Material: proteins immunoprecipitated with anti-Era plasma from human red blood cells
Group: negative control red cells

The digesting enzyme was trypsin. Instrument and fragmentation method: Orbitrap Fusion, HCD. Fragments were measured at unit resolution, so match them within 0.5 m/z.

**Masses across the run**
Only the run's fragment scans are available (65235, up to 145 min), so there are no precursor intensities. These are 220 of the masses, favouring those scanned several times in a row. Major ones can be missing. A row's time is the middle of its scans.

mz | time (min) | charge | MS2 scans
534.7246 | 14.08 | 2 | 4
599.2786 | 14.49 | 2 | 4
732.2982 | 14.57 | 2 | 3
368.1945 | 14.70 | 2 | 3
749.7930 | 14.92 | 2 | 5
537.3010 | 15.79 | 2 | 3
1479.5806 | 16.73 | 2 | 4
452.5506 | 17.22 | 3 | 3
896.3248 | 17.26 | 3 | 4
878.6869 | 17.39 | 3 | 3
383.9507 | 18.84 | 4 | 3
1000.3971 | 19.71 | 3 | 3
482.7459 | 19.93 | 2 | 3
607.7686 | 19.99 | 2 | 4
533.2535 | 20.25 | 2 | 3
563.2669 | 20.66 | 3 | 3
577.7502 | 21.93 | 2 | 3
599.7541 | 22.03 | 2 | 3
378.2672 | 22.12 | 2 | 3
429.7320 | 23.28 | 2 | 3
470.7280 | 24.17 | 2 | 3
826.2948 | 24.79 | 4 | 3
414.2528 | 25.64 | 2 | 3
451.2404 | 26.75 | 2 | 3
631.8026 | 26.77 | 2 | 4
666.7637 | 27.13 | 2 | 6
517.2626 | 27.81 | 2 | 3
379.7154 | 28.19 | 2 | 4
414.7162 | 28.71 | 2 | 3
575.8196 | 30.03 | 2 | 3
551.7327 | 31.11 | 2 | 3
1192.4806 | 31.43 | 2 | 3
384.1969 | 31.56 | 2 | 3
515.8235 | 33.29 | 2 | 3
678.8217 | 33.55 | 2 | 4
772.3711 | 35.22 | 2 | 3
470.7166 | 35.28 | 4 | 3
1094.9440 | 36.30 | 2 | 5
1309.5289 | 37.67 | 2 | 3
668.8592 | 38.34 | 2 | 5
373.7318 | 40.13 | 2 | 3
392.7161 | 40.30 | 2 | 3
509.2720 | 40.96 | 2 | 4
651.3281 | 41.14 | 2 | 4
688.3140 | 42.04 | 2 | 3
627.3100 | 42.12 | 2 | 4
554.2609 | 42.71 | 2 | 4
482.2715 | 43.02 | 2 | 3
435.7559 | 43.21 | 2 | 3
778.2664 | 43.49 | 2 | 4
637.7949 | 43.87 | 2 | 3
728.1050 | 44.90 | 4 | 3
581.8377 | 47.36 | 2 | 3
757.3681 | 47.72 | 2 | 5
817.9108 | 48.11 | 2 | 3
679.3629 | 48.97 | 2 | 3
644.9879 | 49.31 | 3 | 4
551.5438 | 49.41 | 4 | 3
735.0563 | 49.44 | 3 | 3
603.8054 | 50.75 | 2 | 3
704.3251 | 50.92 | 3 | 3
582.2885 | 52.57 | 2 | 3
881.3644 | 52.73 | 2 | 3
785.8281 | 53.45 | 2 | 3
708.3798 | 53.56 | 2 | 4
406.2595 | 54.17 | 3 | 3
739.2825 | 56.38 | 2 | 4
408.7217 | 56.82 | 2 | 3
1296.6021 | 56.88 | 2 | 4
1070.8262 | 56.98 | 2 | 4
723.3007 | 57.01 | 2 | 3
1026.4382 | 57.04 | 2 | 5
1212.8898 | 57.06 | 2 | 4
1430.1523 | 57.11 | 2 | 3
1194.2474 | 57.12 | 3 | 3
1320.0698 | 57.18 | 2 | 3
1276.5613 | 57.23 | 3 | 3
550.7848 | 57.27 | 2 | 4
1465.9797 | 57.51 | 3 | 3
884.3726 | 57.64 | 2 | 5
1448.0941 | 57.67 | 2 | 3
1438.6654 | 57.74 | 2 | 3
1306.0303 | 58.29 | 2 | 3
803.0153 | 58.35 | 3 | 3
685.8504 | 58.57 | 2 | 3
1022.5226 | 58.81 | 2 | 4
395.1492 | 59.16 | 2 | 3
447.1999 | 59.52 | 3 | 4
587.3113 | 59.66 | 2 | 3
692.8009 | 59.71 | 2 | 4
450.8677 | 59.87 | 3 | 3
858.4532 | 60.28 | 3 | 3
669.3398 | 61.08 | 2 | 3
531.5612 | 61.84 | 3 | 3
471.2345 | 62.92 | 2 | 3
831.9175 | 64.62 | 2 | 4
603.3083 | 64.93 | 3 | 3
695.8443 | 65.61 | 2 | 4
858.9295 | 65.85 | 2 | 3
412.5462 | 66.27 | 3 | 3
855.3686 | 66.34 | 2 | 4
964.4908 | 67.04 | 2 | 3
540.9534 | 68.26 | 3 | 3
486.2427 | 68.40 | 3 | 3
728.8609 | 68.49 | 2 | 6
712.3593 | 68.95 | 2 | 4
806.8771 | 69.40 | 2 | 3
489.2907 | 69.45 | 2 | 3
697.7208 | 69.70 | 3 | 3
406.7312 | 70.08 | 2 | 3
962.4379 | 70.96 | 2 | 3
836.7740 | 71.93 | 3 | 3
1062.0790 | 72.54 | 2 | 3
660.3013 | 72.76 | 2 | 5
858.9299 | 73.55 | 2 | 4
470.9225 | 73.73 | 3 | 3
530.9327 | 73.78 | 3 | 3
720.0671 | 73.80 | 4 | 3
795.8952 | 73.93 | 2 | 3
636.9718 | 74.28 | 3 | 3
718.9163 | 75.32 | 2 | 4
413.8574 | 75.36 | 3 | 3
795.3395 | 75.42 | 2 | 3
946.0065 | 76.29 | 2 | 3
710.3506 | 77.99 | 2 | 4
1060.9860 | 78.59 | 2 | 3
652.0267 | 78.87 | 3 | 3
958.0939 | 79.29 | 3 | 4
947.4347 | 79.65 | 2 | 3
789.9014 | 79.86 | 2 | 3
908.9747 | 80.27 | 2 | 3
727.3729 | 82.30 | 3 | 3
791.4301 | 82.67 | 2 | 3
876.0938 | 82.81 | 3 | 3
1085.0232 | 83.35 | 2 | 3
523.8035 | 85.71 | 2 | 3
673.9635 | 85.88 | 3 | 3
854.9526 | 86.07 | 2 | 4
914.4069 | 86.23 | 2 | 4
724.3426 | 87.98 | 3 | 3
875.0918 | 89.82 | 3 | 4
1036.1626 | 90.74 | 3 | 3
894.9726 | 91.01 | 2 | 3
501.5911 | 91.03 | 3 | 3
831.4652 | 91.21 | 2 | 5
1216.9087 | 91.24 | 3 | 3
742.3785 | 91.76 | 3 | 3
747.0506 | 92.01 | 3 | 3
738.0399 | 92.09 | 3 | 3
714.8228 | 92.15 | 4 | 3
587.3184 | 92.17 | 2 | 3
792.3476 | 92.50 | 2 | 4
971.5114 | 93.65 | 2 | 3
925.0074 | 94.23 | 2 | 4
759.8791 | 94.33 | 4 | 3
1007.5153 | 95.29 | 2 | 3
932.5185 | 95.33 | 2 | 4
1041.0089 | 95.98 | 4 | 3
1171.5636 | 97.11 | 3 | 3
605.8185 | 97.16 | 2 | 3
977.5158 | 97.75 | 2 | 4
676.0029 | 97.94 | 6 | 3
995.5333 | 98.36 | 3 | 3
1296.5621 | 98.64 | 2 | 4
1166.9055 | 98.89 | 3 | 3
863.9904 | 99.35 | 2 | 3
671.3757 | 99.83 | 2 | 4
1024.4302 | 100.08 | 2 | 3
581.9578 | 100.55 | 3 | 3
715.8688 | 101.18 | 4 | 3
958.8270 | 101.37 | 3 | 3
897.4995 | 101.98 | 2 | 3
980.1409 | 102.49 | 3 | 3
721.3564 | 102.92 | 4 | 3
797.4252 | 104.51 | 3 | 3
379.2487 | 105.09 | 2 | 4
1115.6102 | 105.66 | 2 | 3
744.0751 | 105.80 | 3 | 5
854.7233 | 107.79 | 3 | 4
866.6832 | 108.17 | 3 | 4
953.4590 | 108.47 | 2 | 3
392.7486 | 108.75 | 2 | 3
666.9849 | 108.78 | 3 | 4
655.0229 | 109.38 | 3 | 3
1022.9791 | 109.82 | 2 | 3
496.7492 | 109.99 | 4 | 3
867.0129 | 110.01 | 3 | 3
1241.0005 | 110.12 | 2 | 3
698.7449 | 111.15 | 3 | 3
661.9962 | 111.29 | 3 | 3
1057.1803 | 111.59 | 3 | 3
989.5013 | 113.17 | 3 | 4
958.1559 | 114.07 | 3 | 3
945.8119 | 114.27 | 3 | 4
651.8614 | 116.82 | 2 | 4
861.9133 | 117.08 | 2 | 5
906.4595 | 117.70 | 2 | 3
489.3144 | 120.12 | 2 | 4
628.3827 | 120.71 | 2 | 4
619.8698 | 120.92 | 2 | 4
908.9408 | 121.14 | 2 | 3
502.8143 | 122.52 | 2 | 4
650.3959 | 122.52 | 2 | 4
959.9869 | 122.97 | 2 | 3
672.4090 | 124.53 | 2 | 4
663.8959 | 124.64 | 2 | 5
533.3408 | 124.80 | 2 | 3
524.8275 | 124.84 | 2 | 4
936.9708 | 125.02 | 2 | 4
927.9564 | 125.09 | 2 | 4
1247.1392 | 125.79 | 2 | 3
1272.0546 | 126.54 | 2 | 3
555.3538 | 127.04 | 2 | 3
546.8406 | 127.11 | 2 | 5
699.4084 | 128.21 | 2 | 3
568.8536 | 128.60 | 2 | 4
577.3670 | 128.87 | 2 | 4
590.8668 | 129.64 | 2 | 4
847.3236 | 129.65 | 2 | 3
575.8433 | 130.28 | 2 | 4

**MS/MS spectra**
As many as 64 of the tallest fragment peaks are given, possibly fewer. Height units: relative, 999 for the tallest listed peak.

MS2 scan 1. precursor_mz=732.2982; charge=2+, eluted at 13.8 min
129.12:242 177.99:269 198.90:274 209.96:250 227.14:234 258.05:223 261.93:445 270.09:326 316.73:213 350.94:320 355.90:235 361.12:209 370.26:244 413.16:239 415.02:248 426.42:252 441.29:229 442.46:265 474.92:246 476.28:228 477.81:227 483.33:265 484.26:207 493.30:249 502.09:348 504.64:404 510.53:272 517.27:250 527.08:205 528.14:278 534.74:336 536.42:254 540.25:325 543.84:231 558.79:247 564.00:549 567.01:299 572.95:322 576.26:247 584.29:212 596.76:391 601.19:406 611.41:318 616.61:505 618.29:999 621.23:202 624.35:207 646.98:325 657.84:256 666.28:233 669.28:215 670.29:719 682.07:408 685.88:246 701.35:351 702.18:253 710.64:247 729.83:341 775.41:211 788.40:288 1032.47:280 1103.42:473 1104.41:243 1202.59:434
Explained peaks:
y(4)	493.30
y(6)	701.35
y(7)	788.40
y(9)	1032.47
y(10)	1103.42
y(11)	1202.59
y(12)++	682.07
b(3)	361.12
y(1)-H2O	129.12
y(4)-NH3	476.28
y(10) iso1	1104.41
Match: TC(+57.02)VADESHAGC(+57.02)EK
Assignment confidence: near certain
Source protein: Albumin (ALB, P02769, Bos taurus), a common contaminant

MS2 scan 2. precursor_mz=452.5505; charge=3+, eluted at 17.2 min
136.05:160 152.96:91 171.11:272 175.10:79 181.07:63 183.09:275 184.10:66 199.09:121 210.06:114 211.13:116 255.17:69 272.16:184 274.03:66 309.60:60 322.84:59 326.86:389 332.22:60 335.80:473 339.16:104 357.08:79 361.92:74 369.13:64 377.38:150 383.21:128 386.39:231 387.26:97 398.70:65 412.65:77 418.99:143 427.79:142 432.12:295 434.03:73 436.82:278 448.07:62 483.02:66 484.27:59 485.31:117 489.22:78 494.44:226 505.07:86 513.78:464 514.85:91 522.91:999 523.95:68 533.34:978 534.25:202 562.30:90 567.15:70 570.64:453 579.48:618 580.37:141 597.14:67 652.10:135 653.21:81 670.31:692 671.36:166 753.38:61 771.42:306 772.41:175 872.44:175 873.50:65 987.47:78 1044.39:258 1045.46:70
Explained peaks:
y(1)	175.10
y(2)	272.16
y(3)	432.12
y(4)	533.34
y(5)	670.31
y(5)++	335.80
y(6)	771.42
y(6)++	386.39
y(7)	872.44
y(7)++	436.82
y(8)	987.47
y(8)++	494.44
y(9)	1044.39
y(9)++	522.91
y(10)++	579.48
y(11)+++	418.99
b(2)	199.09
b(4)	369.13
b(5)	484.27
y(2)-NH3	255.17
y(6)-H2O	753.38
y(6)-H2O++	377.38
y(7)-H2O++	427.79
y(8)-H2O++	485.31
y(9)-H2O++	513.78
b(2)-H2O	181.07
a(2)	171.11
y(4) iso1	534.25
y(5) iso1	671.36
y(6) iso1	772.41
y(7) iso1	873.50
y(9) iso1	1045.46
Match: TPLGDTTHTC(+57.02)PR
Assignment confidence: near certain
Source protein: Immunoglobulin heavy constant gamma 3 (IGHG3, P01860)

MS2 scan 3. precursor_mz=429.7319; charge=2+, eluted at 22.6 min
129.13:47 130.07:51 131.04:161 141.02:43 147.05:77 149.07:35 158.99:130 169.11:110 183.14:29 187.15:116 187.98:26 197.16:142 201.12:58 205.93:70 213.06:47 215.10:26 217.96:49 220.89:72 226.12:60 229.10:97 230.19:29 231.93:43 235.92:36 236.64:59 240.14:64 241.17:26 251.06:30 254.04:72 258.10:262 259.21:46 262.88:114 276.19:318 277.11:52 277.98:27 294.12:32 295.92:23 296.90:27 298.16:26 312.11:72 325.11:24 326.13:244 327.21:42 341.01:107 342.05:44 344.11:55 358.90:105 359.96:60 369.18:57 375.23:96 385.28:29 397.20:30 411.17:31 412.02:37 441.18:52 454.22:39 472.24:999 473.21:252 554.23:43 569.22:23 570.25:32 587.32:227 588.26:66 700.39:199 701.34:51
Explained peaks:
y(1)	147.05
y(2)	276.19
y(3)	375.23
y(4)	472.24
y(5)	587.32
y(6)	700.39
b(2)	158.99
y(1)-H2O	129.13
y(1)-NH3	130.07
y(2)-H2O	258.10
y(5)-NH3	570.25
b(2)-H2O	141.02
b(4)-H2O	369.18
a(2)	131.04
y(4) iso1	473.21
y(5) iso1	588.26
y(6) iso1	701.34
Match: GTLDPVEK
Assignment confidence: near certain
Source protein: Heat shock cognate 71 kDa protein (HSPA8, P11142)

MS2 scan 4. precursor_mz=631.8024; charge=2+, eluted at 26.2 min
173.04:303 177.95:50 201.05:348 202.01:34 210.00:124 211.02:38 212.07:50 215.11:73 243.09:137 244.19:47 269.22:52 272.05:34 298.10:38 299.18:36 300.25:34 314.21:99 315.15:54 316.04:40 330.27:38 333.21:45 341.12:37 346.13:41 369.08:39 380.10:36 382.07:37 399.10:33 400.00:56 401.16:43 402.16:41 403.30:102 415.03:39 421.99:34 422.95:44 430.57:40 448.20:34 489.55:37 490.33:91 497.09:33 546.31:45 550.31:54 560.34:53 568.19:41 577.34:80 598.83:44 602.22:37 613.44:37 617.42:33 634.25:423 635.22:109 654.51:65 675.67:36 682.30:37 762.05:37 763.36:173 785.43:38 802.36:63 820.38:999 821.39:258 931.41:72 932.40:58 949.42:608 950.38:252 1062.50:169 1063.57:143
Explained peaks:
y(4)	346.13
y(5)	403.30
y(6)	490.33
y(7)	577.34
y(8)	634.25
y(9)	763.36
y(10)	820.38
y(11)	949.42
y(12)	1062.50
b(2)	201.05
b(3)	314.21
y(2)-NH3	215.11
y(7)-NH3	560.34
y(10)-H2O	802.36
y(11)-H2O	931.41
a(2)	173.04
y(8) iso1	635.22
y(10) iso1	821.39
y(11) iso1	950.38
y(12) iso1	1063.57
Match: SLLEGEGSSGGGGR
Assignment confidence: near certain
Source protein: Keratin, type I cytoskeletal 10 (KRT10, P13645) (or a close relative), a common contaminant

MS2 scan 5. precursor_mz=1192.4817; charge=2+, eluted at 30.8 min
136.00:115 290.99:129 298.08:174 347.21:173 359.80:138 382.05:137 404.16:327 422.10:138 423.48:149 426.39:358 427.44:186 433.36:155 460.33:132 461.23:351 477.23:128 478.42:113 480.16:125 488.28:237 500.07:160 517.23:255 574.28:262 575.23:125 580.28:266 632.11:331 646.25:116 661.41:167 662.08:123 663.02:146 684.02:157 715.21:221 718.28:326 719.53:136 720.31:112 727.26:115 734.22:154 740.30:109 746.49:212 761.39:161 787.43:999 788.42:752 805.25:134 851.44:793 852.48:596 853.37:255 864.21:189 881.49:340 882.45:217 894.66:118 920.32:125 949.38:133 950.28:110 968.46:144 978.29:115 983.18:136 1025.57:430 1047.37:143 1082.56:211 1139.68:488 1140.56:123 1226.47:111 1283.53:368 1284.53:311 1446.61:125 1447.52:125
Explained peaks:
y(6)	460.33
y(7)	517.23
y(8)	574.28
y(9)	661.41
y(10)	718.28
y(11)	881.49
y(12)	968.46
y(13)	1025.57
y(14)	1082.56
y(15)	1139.68
y(16)	1226.47
y(17)	1283.53
y(18)	1446.61
b(12)	851.44
b(7)-H2O	488.28
b(11)-H2O	746.49
b(13)-H2O	920.32
Y immonium	136.00
y(8) iso1	575.23
y(11) iso1	882.45
y(17) iso1	1284.53
y(18) iso1	1447.52
Match: GGGGGGYGSGGSSYGSGGGSYGSGGGGGGGR
Assignment confidence: very likely
Source protein: Keratin, type II cytoskeletal 1 (KRT1, P04264) (or a close relative), a common contaminant

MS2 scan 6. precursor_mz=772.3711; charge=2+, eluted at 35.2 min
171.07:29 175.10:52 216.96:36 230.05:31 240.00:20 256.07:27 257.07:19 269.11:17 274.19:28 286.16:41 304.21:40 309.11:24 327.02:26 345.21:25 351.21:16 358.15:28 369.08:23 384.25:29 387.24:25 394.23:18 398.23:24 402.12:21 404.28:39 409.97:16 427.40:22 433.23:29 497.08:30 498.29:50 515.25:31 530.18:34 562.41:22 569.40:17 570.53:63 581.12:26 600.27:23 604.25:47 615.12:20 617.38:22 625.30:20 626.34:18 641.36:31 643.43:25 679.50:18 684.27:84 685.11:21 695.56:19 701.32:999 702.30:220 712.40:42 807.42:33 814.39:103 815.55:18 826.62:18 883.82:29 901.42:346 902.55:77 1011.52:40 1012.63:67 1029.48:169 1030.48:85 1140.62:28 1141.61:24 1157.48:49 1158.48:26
Explained peaks:
y(1)	175.10
y(2)	304.21
y(3)	433.23
y(5)	604.25
y(6)	701.32
y(7)	814.39
y(8)	901.42
y(9)	1029.48
y(10)	1157.48
b(2)	171.07
b(4)	387.24
b(5)	515.25
b(6)	643.43
y(4)-NH3	530.18
y(6)-NH3	684.27
y(9)-H2O	1011.52
b(4)-H2O	369.08
b(5)-NH3	498.29
b(6)-H2O	625.30
b(7)-H2O	712.40
y(6)-NH3 iso1	685.11
y(6) iso1	702.30
y(7) iso1	815.55
y(8) iso1	902.55
y(9) iso1	1030.48
y(10) iso1	1158.48
Match: LGDTQQSIPGNEER
Assignment confidence: near certain
Source protein: E3 ubiquitin-protein ligase TRIM21 (TRIM21, P19474)

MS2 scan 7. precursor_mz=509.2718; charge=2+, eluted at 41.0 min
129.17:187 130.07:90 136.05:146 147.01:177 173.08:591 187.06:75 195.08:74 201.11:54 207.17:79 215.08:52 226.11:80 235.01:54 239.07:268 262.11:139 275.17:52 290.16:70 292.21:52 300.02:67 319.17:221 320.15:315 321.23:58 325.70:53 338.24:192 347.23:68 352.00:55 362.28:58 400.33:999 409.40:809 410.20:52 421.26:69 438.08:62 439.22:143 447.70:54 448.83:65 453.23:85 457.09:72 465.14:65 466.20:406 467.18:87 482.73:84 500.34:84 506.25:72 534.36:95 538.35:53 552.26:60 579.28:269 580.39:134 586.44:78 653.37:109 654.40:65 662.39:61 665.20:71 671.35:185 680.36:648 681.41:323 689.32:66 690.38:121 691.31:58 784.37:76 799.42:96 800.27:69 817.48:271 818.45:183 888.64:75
Explained peaks:
y(1)	147.01
y(2)	262.11
y(3)	319.17
y(4)	466.20
y(5)	579.28
y(5)++	290.16
y(6)	680.36
y(7)	817.48
y(7)++	409.40
b(2)	201.11
b(3)	338.24
b(4)	439.22
b(5)	552.26
y(1)-H2O	129.17
y(6)-H2O	662.39
y(7)-H2O	799.42
y(7)-H2O++	400.33
b(3)-H2O	320.15
b(4)-H2O	421.26
b(5)-H2O	534.36
a(2)	173.08
a(6)	671.35
p-H2O++	500.34
y(4) iso1	467.18
y(5) iso1	580.39
y(6) iso1	681.41
y(7) iso1	818.45
Match: SLHTLFGDK
Assignment confidence: near certain
Source protein: Albumin (ALB, P02768)

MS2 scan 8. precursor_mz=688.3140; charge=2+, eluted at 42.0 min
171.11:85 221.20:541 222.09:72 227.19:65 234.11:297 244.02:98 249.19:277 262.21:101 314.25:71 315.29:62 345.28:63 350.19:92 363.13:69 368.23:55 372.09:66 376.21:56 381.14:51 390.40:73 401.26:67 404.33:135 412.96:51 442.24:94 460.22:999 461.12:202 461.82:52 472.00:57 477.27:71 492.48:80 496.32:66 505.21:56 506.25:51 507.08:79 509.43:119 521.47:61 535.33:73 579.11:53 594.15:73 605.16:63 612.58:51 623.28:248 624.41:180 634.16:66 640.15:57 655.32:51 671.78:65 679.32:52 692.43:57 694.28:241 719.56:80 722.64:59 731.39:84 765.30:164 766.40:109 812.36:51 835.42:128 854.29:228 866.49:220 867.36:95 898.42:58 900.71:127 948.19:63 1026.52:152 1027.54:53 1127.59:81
Explained peaks:
y(2)	234.11
y(3)	363.13
y(4)	460.22
y(5)	623.28
y(6)	694.28
y(7)	765.30
y(8)	866.49
y(9)	1026.52
y(10)	1127.59
b(2)	249.19
b(3)	350.19
y(3)-H2O	345.28
y(4)-H2O	442.24
b(8)-H2O	898.42
a(2)	221.20
p-H2O++	679.32
y(4) iso1	461.12
y(8) iso1	867.36
y(9) iso1	1027.54
Match: TFTC(+57.02)TAAYPESK
Assignment confidence: near certain
Source protein: Immunoglobulin heavy constant alpha 1 (IGHA1, P01876)

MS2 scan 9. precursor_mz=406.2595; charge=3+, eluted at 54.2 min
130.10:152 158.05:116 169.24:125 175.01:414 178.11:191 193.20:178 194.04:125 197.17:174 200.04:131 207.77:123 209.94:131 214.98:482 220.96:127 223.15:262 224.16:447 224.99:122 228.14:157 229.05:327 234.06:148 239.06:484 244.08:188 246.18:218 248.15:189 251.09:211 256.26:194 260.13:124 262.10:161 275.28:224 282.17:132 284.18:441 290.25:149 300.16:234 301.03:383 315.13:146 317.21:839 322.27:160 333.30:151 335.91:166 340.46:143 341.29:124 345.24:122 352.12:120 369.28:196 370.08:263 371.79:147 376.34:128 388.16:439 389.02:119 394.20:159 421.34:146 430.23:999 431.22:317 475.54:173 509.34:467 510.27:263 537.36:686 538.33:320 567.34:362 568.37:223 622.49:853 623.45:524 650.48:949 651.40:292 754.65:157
Explained peaks:
y(1)	175.01
y(2)	246.18
y(3)	317.21
y(4)	430.23
y(5)	567.34
y(5)++	284.18
y(7)++	376.34
b(2)	256.26
b(3)	369.28
b(5)	537.36
b(6)	650.48
b(7)++	394.20
b(8)+++	301.03
y(1)-NH3	158.05
y(3)-NH3	300.16
a(2) or y(2)-H2O	228.14
y(4) iso1	431.22
b(5) iso1	538.33
b(6) iso1	651.40
Match: VRLPALHIAAR
Assignment confidence: near certain
Source protein: Ankyrin-1 (ANK1, P16157) (or a close relative)

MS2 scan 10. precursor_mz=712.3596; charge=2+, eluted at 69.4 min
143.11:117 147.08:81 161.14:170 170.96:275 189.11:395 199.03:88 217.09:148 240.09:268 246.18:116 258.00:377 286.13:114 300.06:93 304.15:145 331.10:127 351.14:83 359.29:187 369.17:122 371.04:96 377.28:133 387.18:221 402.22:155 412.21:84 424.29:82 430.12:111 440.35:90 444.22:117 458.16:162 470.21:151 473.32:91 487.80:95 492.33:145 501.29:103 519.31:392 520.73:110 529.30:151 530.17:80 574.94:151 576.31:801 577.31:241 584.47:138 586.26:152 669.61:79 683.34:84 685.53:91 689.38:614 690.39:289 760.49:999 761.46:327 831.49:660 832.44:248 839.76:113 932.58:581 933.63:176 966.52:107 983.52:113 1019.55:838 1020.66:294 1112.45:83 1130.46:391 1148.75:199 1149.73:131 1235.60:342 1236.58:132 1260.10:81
Explained peaks:
y(1)	147.08
y(2)	246.18
y(3)	359.29
y(4)	519.31
y(5)	576.31
y(6)	689.38
y(7)	760.49
y(8)	831.49
y(9)	932.58
y(10)	1019.55
y(11)	1148.75
y(11)++	574.94
y(12)	1235.60
b(2)	189.11
b(5)	492.33
y(4)-H2O	501.29
b(4)-H2O	387.18
a(2)	161.14
a(4)	377.28
y(5) iso1	577.31
y(6) iso1	690.39
y(7) iso1	761.46
y(8) iso1	832.44
y(9) iso1	933.63
y(10) iso1	1020.66
y(11) iso1	1149.73
y(12) iso1	1236.58
Match: STSESTAALGC(+57.02)LVK
Assignment confidence: near certain
Source protein: Immunoglobulin heavy constant gamma 2 (IGHG2, P01859) (or a close relative)

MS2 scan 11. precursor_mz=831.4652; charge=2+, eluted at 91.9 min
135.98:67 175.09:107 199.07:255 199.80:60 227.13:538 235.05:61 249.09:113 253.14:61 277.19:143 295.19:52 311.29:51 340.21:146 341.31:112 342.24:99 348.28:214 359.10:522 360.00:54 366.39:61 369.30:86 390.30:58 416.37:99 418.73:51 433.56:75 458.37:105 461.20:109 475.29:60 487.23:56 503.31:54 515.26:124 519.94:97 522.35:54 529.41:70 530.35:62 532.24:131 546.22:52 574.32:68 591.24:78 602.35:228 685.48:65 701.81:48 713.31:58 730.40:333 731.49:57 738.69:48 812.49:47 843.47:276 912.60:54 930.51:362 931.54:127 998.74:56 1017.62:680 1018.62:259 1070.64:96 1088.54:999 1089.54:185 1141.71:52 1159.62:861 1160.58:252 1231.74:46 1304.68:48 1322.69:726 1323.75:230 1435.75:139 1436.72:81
Explained peaks:
y(1)	175.09
y(3)	359.10
y(4)	458.37
y(5)	515.26
y(6)	602.35
y(7)	730.40
y(8)	843.47
y(9)	930.51
y(10)	1017.62
y(11)	1088.54
y(12)	1159.62
y(13)	1322.69
y(14)	1435.75
b(2)	227.13
b(3)	340.21
b(4)	503.31
b(5)	574.32
y(7)-NH3	713.31
y(9)-H2O	912.60
y(11)-H2O	1070.64
y(12)-H2O	1141.71
y(13)-H2O	1304.68
a(2)	199.07
a(4)	475.29
a(5)	546.22
Y immonium	135.98
y(3) iso1	360.00
y(7) iso1	731.49
y(9) iso1	931.54
y(10) iso1	1018.62
y(11) iso1	1089.54
y(12) iso1	1160.58
y(13) iso1	1323.75
y(14) iso1	1436.72
Match: LLIYAASSLQSGVPSR
Assignment confidence: near certain
Source protein: Immunoglobulin kappa variable 1-39 (IGKV1-39, P01597) (or a close relative)

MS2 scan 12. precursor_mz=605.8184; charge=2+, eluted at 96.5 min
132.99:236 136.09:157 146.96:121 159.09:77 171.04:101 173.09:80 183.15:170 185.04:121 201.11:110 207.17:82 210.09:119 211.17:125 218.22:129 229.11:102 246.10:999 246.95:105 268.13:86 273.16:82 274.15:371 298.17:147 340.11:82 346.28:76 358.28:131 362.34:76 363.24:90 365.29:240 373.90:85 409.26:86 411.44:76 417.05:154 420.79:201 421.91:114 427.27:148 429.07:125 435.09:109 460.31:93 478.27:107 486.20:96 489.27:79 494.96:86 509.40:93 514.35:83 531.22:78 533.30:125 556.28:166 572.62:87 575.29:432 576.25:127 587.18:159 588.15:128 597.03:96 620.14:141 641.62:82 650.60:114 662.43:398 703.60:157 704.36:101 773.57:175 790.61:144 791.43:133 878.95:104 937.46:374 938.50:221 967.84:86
Explained peaks:
y(1)	146.96
y(2)	218.22
y(3)	365.29
y(4)	478.27
y(5)	575.29
y(6)	662.43
y(7)	790.61
y(8)	937.46
b(2)	274.15
y(2)-NH3	201.11
b(4)-H2O	531.22
a(1)	132.99
a(2)	246.10
y(4)-H2O or y(8)-H2O++	460.31
p-H2O++	597.03
y(5) iso1	576.25
y(8) iso1	938.50
Match: C(+57.02)LFQSPLFAK
Assignment confidence: near certain
Source protein: Histone-arginine methyltransferase CARM1 (CARM1, Q86X55)

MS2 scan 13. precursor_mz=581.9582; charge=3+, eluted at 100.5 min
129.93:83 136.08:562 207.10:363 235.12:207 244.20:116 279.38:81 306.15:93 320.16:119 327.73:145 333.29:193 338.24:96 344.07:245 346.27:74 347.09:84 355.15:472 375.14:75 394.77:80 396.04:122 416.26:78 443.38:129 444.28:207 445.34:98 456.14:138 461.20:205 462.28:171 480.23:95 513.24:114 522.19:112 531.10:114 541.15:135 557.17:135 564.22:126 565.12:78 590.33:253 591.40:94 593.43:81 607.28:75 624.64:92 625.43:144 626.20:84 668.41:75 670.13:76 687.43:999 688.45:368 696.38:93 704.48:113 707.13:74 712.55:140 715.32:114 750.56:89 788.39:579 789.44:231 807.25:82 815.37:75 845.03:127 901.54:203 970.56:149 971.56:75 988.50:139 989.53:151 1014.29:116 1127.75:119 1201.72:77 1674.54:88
Explained peaks:
y(2)	333.29
y(3)	461.20
y(4)	590.33
y(5)	687.43
y(6)	788.39
y(6)++	394.77
y(7)	901.54
y(8)	988.50
b(2)	235.12
b(3)	306.15
b(5)	480.23
y(3)-NH3	444.28
y(8)-H2O	970.56
b(4)-H2O	375.14
a(2)	207.10
Y immonium	136.08
y(4) iso1	591.40
y(5) iso1	688.45
y(6) iso1	789.44
y(8)-H2O iso1	971.56
Match: YAASSYLSLTPEQWK
Assignment confidence: near certain
Source protein: Immunoglobulin lambda-1 light chain (P0DOX8) (or a close relative)

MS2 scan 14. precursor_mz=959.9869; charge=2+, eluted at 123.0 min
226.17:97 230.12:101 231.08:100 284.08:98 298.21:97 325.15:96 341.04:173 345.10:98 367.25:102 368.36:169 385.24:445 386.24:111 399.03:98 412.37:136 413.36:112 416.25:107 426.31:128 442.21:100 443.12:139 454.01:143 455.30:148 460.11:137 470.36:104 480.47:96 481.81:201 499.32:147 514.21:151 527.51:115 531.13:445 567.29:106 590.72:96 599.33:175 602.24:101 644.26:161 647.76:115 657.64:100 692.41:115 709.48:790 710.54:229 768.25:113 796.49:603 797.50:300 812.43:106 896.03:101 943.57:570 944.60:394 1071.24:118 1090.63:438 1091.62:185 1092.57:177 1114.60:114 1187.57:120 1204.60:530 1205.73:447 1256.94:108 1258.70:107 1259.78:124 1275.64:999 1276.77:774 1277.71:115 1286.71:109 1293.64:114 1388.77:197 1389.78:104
Explained peaks:
y(3)	385.24
y(4)	499.32
y(6)	709.48
y(7)	796.49
y(8)	943.57
y(9)	1090.63
y(10)	1204.60
y(11)	1275.64
y(12)	1388.77
b(4)	416.25
b(5)	531.13
b(6)	644.26
y(3)-H2O	367.25
y(6)-NH3	692.41
y(11)-NH3	1258.70
b(3)-H2O	284.08
b(5)-NH3	514.21
b(8)-NH3	812.43
y(3) iso1	386.24
y(6) iso1	710.54
y(7) iso1	797.50
y(8) iso1	944.60
y(9) iso1	1091.62
y(10) iso1	1205.73
y(11) iso1	1276.77
y(12) iso1	1389.78
Match: ATENDIANFFSPLNPIR
Assignment confidence: near certain
Source protein: Heterogeneous nuclear ribonucleoprotein H3 (HNRNPH3, P31942)

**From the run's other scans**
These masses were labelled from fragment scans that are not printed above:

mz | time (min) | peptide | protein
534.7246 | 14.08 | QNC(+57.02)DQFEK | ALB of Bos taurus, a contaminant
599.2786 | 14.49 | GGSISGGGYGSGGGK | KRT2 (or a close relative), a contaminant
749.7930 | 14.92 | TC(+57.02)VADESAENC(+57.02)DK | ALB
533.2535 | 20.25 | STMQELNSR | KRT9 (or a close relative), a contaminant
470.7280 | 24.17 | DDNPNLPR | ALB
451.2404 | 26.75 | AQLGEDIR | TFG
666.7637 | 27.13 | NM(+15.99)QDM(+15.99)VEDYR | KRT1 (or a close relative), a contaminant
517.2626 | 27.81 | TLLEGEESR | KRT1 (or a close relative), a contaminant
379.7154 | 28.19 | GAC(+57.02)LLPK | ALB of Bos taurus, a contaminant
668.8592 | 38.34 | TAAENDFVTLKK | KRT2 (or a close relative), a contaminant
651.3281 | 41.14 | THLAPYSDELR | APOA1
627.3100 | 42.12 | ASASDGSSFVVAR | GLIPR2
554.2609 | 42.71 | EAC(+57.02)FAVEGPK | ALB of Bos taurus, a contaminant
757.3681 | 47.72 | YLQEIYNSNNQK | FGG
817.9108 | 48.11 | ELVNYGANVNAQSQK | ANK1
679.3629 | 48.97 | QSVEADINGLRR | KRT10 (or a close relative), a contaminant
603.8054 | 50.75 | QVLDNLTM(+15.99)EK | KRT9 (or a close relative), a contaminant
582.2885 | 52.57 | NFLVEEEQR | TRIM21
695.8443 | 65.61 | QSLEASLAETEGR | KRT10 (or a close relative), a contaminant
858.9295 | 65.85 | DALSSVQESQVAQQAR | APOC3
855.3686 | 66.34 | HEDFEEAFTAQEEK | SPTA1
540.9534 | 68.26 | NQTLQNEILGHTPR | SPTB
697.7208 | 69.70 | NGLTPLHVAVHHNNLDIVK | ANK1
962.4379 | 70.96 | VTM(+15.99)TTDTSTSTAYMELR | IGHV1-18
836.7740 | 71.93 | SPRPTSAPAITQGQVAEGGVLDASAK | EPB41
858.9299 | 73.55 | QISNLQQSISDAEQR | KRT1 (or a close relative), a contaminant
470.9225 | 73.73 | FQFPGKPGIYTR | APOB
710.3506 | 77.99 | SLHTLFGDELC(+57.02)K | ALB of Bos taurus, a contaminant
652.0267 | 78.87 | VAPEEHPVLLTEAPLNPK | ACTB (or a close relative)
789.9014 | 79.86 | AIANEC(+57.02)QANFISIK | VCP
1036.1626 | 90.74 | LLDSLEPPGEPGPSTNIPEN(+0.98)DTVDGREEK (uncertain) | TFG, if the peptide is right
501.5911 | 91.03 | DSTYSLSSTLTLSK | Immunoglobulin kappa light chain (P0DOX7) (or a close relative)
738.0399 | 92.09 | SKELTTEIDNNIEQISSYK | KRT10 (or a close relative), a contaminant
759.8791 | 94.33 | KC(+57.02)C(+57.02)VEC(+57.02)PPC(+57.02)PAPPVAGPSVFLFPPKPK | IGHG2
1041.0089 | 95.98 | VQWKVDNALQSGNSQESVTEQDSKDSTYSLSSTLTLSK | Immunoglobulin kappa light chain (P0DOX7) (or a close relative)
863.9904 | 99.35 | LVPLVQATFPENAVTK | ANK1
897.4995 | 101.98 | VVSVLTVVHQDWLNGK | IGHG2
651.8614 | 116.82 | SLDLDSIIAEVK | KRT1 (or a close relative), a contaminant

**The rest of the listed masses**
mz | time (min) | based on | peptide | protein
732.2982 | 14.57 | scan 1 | TC(+57.02)VADESHAGC(+57.02)EK | ALB of Bos taurus, a contaminant
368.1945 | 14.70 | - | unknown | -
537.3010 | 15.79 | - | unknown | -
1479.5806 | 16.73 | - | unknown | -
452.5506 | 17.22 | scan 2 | TPLGDTTHTC(+57.02)PR | IGHG3
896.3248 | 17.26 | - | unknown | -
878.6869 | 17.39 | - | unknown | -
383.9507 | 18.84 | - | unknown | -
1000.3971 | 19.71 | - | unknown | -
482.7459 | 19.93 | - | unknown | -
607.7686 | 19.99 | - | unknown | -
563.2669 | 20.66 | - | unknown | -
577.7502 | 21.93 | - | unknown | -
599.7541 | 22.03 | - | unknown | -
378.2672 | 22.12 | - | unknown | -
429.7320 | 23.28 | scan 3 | GTLDPVEK | HSPA8
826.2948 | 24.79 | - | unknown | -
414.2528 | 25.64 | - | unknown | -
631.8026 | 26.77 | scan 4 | SLLEGEGSSGGGGR | KRT10 (or a close relative), a contaminant
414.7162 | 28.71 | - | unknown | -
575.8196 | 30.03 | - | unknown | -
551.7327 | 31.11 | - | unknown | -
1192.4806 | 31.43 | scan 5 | GGGGGGYGSGGSSYGSGGGSYGSGGGGGGGR | KRT1 (or a close relative), a contaminant
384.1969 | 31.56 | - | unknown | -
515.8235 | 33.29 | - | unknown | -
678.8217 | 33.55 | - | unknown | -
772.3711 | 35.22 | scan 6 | LGDTQQSIPGNEER | TRIM21
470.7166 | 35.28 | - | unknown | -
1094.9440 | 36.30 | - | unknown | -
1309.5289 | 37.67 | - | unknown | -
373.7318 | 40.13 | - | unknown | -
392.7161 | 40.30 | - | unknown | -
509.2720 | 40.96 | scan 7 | SLHTLFGDK | ALB
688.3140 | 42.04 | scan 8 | TFTC(+57.02)TAAYPESK | IGHA1
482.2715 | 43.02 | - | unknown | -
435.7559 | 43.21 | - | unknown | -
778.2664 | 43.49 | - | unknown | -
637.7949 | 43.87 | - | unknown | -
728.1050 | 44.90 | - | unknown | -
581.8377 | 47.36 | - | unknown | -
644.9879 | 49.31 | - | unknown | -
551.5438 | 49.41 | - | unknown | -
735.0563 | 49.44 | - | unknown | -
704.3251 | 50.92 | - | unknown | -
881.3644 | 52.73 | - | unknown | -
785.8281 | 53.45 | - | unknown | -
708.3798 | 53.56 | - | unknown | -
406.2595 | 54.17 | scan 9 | VRLPALHIAAR | ANK1 (or a close relative)
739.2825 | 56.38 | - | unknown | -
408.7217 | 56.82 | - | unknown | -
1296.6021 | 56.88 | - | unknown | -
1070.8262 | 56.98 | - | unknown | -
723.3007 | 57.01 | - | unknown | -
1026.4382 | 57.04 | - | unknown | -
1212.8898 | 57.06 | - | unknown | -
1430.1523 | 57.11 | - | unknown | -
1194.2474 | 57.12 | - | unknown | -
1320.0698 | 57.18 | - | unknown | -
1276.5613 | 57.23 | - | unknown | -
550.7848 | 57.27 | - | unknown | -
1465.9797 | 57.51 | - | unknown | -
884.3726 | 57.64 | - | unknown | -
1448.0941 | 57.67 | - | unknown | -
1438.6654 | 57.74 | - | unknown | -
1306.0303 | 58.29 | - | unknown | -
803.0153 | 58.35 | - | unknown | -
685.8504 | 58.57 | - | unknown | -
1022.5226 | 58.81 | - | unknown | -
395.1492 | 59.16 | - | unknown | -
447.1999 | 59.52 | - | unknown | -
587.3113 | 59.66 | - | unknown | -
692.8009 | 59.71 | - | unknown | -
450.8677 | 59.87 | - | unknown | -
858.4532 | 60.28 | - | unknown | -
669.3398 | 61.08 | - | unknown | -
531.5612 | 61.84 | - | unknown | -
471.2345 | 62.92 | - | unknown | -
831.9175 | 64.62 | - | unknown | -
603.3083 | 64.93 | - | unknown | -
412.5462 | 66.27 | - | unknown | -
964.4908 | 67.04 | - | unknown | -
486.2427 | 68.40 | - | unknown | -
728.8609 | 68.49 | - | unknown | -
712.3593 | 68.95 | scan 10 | STSESTAALGC(+57.02)LVK | IGHG2 (or a close relative)
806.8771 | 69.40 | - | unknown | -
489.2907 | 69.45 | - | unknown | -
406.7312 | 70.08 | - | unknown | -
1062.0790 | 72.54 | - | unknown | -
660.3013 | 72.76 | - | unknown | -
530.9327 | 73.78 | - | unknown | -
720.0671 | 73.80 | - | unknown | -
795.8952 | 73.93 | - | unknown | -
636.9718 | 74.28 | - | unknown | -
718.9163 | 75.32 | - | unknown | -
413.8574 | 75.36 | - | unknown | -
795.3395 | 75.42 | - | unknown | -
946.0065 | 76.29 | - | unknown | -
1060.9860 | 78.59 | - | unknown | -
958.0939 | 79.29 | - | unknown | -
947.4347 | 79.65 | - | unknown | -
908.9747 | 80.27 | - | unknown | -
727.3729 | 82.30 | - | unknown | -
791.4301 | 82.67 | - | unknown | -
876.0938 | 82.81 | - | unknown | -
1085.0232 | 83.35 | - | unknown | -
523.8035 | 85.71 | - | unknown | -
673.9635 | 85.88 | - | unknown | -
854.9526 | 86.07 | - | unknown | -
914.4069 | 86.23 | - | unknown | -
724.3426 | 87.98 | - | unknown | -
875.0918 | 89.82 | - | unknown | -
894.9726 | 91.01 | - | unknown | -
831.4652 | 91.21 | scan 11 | LLIYAASSLQSGVPSR | IGKV1-39 (or a close relative)
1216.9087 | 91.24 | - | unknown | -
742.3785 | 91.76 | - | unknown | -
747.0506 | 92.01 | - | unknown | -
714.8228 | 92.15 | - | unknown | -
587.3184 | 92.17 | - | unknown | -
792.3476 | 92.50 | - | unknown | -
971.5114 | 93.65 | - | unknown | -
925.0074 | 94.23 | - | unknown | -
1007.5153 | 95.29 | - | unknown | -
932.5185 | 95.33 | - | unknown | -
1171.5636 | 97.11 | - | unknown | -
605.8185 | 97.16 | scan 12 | C(+57.02)LFQSPLFAK | CARM1
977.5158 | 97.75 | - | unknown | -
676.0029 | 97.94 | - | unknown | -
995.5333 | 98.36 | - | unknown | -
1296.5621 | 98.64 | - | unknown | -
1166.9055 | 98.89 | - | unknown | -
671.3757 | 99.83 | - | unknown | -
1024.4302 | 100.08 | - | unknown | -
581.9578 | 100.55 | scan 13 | YAASSYLSLTPEQWK | Immunoglobulin lambda-1 light chain (P0DOX8) (or a close relative)
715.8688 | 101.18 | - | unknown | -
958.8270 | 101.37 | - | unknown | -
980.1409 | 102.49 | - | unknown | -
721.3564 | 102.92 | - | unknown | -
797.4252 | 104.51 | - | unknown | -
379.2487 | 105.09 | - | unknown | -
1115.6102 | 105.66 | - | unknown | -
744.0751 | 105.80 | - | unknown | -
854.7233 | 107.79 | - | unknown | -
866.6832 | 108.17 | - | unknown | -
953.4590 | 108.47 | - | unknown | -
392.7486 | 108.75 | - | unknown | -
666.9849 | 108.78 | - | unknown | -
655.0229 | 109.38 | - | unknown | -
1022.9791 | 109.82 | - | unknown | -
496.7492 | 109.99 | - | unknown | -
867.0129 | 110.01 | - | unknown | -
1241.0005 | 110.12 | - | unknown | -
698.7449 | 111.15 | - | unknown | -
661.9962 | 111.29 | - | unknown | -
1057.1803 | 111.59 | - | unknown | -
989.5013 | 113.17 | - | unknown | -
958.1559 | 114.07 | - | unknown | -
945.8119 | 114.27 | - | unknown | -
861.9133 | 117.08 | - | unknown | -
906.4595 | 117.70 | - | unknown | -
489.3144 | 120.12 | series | likely a PEG-type polymer or detergent, one of a series 44.026 Da apart in neutral mass | -
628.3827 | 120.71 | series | likely a PEG-type polymer or detergent, one of a series 44.026 Da apart in neutral mass | -
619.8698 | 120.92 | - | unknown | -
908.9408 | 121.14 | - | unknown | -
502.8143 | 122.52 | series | likely a PEG-type polymer or detergent, one of a series 44.026 Da apart in neutral mass | -
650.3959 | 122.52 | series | likely a PEG-type polymer or detergent, one of a series 44.026 Da apart in neutral mass | -
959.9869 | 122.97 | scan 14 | ATENDIANFFSPLNPIR | HNRNPH3
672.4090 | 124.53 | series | likely a PEG-type polymer or detergent, one of a series 44.026 Da apart in neutral mass | -
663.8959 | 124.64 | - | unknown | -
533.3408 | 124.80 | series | likely a PEG-type polymer or detergent, one of a series 44.026 Da apart in neutral mass | -
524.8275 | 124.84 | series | likely a PEG-type polymer or detergent, one of a series 44.026 Da apart in neutral mass | -
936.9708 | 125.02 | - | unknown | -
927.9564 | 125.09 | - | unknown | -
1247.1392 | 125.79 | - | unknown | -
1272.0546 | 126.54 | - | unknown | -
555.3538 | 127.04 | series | likely a PEG-type polymer or detergent, one of a series 44.026 Da apart in neutral mass | -
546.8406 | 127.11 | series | likely a PEG-type polymer or detergent, one of a series 44.026 Da apart in neutral mass | -
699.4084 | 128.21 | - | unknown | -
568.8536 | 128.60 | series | likely a PEG-type polymer or detergent, one of a series 44.026 Da apart in neutral mass | -
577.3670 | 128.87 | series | likely a PEG-type polymer or detergent, one of a series 44.026 Da apart in neutral mass | -
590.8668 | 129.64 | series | likely a PEG-type polymer or detergent, one of a series 44.026 Da apart in neutral mass | -
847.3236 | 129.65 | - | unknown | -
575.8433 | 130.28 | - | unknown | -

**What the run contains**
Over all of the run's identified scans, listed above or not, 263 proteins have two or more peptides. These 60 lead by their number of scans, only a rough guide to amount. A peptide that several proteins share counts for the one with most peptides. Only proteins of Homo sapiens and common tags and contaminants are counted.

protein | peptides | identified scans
Immunoglobulin gamma-1 heavy chain (P0DOX5) | 40 | 441
Albumin (ALB, P02769, Bos taurus), a common contaminant | 66 | 425
Immunoglobulin kappa light chain (P0DOX7) | 18 | 190
Apolipoprotein B-100 (APOB, P04114) | 124 | 170
Spectrin beta chain, erythrocytic (SPTB, P11277) | 99 | 149
Spectrin alpha chain, erythrocytic 1 (SPTA1, P02549) | 92 | 135
Ankyrin-1 (ANK1, P16157) | 65 | 116
Keratin, type II cytoskeletal 1 (KRT1, P04264), a common contaminant | 38 | 98
Keratin, type II cytoskeletal 2 epidermal (KRT2, P35908), a common contaminant | 53 | 94
Heat shock cognate 71 kDa protein (HSPA8, P11142) | 32 | 94
Albumin (ALB, P02768) | 37 | 88
Transitional endoplasmic reticulum ATPase (VCP, P55072) | 47 | 85
Immunoglobulin heavy constant gamma 3 (IGHG3, P01860) | 9 | 81
Protein 4.1 (EPB41, P11171) | 31 | 77
Keratin, type I cytoskeletal 10 (KRT10, P13645), a common contaminant | 28 | 74
Band 3 anion transport protein (SLC4A1, P02730) | 25 | 63
Keratin, type I cytoskeletal 9 (KRT9, P35527), a common contaminant | 29 | 61
Trypsin (P00761, Sus scrofa), a common contaminant | 4 | 61
Sorting nexin-9 (SNX9, Q9Y5X1) | 24 | 59
Protein TFG (TFG, Q92734) | 12 | 54
Hemoglobin subunit beta (HBB, P68871) | 13 | 46
Immunoglobulin lambda-1 light chain (P0DOX8) (or a close relative) | 11 | 39
Heterogeneous nuclear ribonucleoprotein H (HNRNPH1, P31943) | 13 | 36
Actin, cytoplasmic 1 (ACTB, P60709) | 15 | 34
ATP-dependent RNA helicase DDX3X (DDX3X, O00571) | 24 | 33
E3 ubiquitin-protein ligase TRIM21 (TRIM21, P19474) | 18 | 33
Immunoglobulin heavy constant mu (IGHM, P01871) | 15 | 32
Immunoglobulin heavy constant gamma 2 (IGHG2, P01859) | 9 | 31
Hemoglobin subunit alpha (HBA1, P69905) | 8 | 31
Immunoglobulin kappa variable 1-39 (IGKV1-39, P01597) | 5 | 31
Ubiquitin carboxyl-terminal hydrolase 9X (USP9X, Q93008) | 29 | 30
Clathrin heavy chain 1 (CLTC, Q00610) | 24 | 28
Histone-arginine methyltransferase CARM1 (CARM1, Q86X55) | 16 | 28
Complement C3 (C3, P01024) | 23 | 26
Alpha-2-macroglobulin (A2M, P01023) | 24 | 25
Fibrinogen gamma chain (FGG, P02679) | 17 | 25
Keratin, type I cytoskeletal 16 (KRT16, P08779), a common contaminant | 17 | 25
Heat shock 70 kDa protein 1A (HSPA1A, P0DMV8) | 20 | 24
Immunoglobulin lambda constant 2 (IGLC2, P0DOY2) (or a close relative) | 4 | 24
Beta-adducin (ADD2, P35612) | 19 | 23
Apolipoprotein A-I (APOA1, P02647) | 14 | 23
Keratin, type II cytoskeletal 6A (KRT6A, P02538) (or a close relative), a common contaminant | 17 | 22
Immunoglobulin G-binding protein G (spg, P06654, Streptococcus sp.), a common contaminant | 6 | 22
Ubiquitin carboxyl-terminal hydrolase 15 (USP15, Q9Y4E8) | 18 | 21
Complement C4-A (C4A, P0C0L4) | 17 | 21
Fibrinogen beta chain (FGB, P02675) | 12 | 20
Immunoglobulin heavy variable 4-34 (IGHV4-34, P06331) (or a close relative) | 6 | 20
Immunoglobulin alpha-2 heavy chain (P0DOX2) | 5 | 20
Immunoglobulin heavy variable 5-51 (IGHV5-51, A0A0C4DH38) | 4 | 20
Serine/threonine-protein phosphatase 6 regulatory ankyrin repeat subunit A (ANKRD28, O15084) | 16 | 19
ATP-dependent RNA helicase A (DHX9, Q08211) | 16 | 18
Keratin, type II cuticular Hb6 (KRT86, O43790), a common contaminant | 15 | 18
Stomatin (STOM, P27105) | 10 | 18
Heterogeneous nuclear ribonucleoprotein H3 (HNRNPH3, P31942) | 8 | 18
Endoplasmic reticulum chaperone BiP (HSPA5, P11021) | 15 | 16
N-terminal kinase-like protein (SCYL1, Q96KG9) | 14 | 16
Protein 4.2 (EPB42, P16452) | 13 | 16
Serotransferrin (TF, P02787) | 15 | 15
Immunoglobulin kappa variable 3D-15 (IGKV3D-15, A0A087WSY6) | 4 | 14
Fibrinogen alpha chain (FGA, P02671) | 12 | 13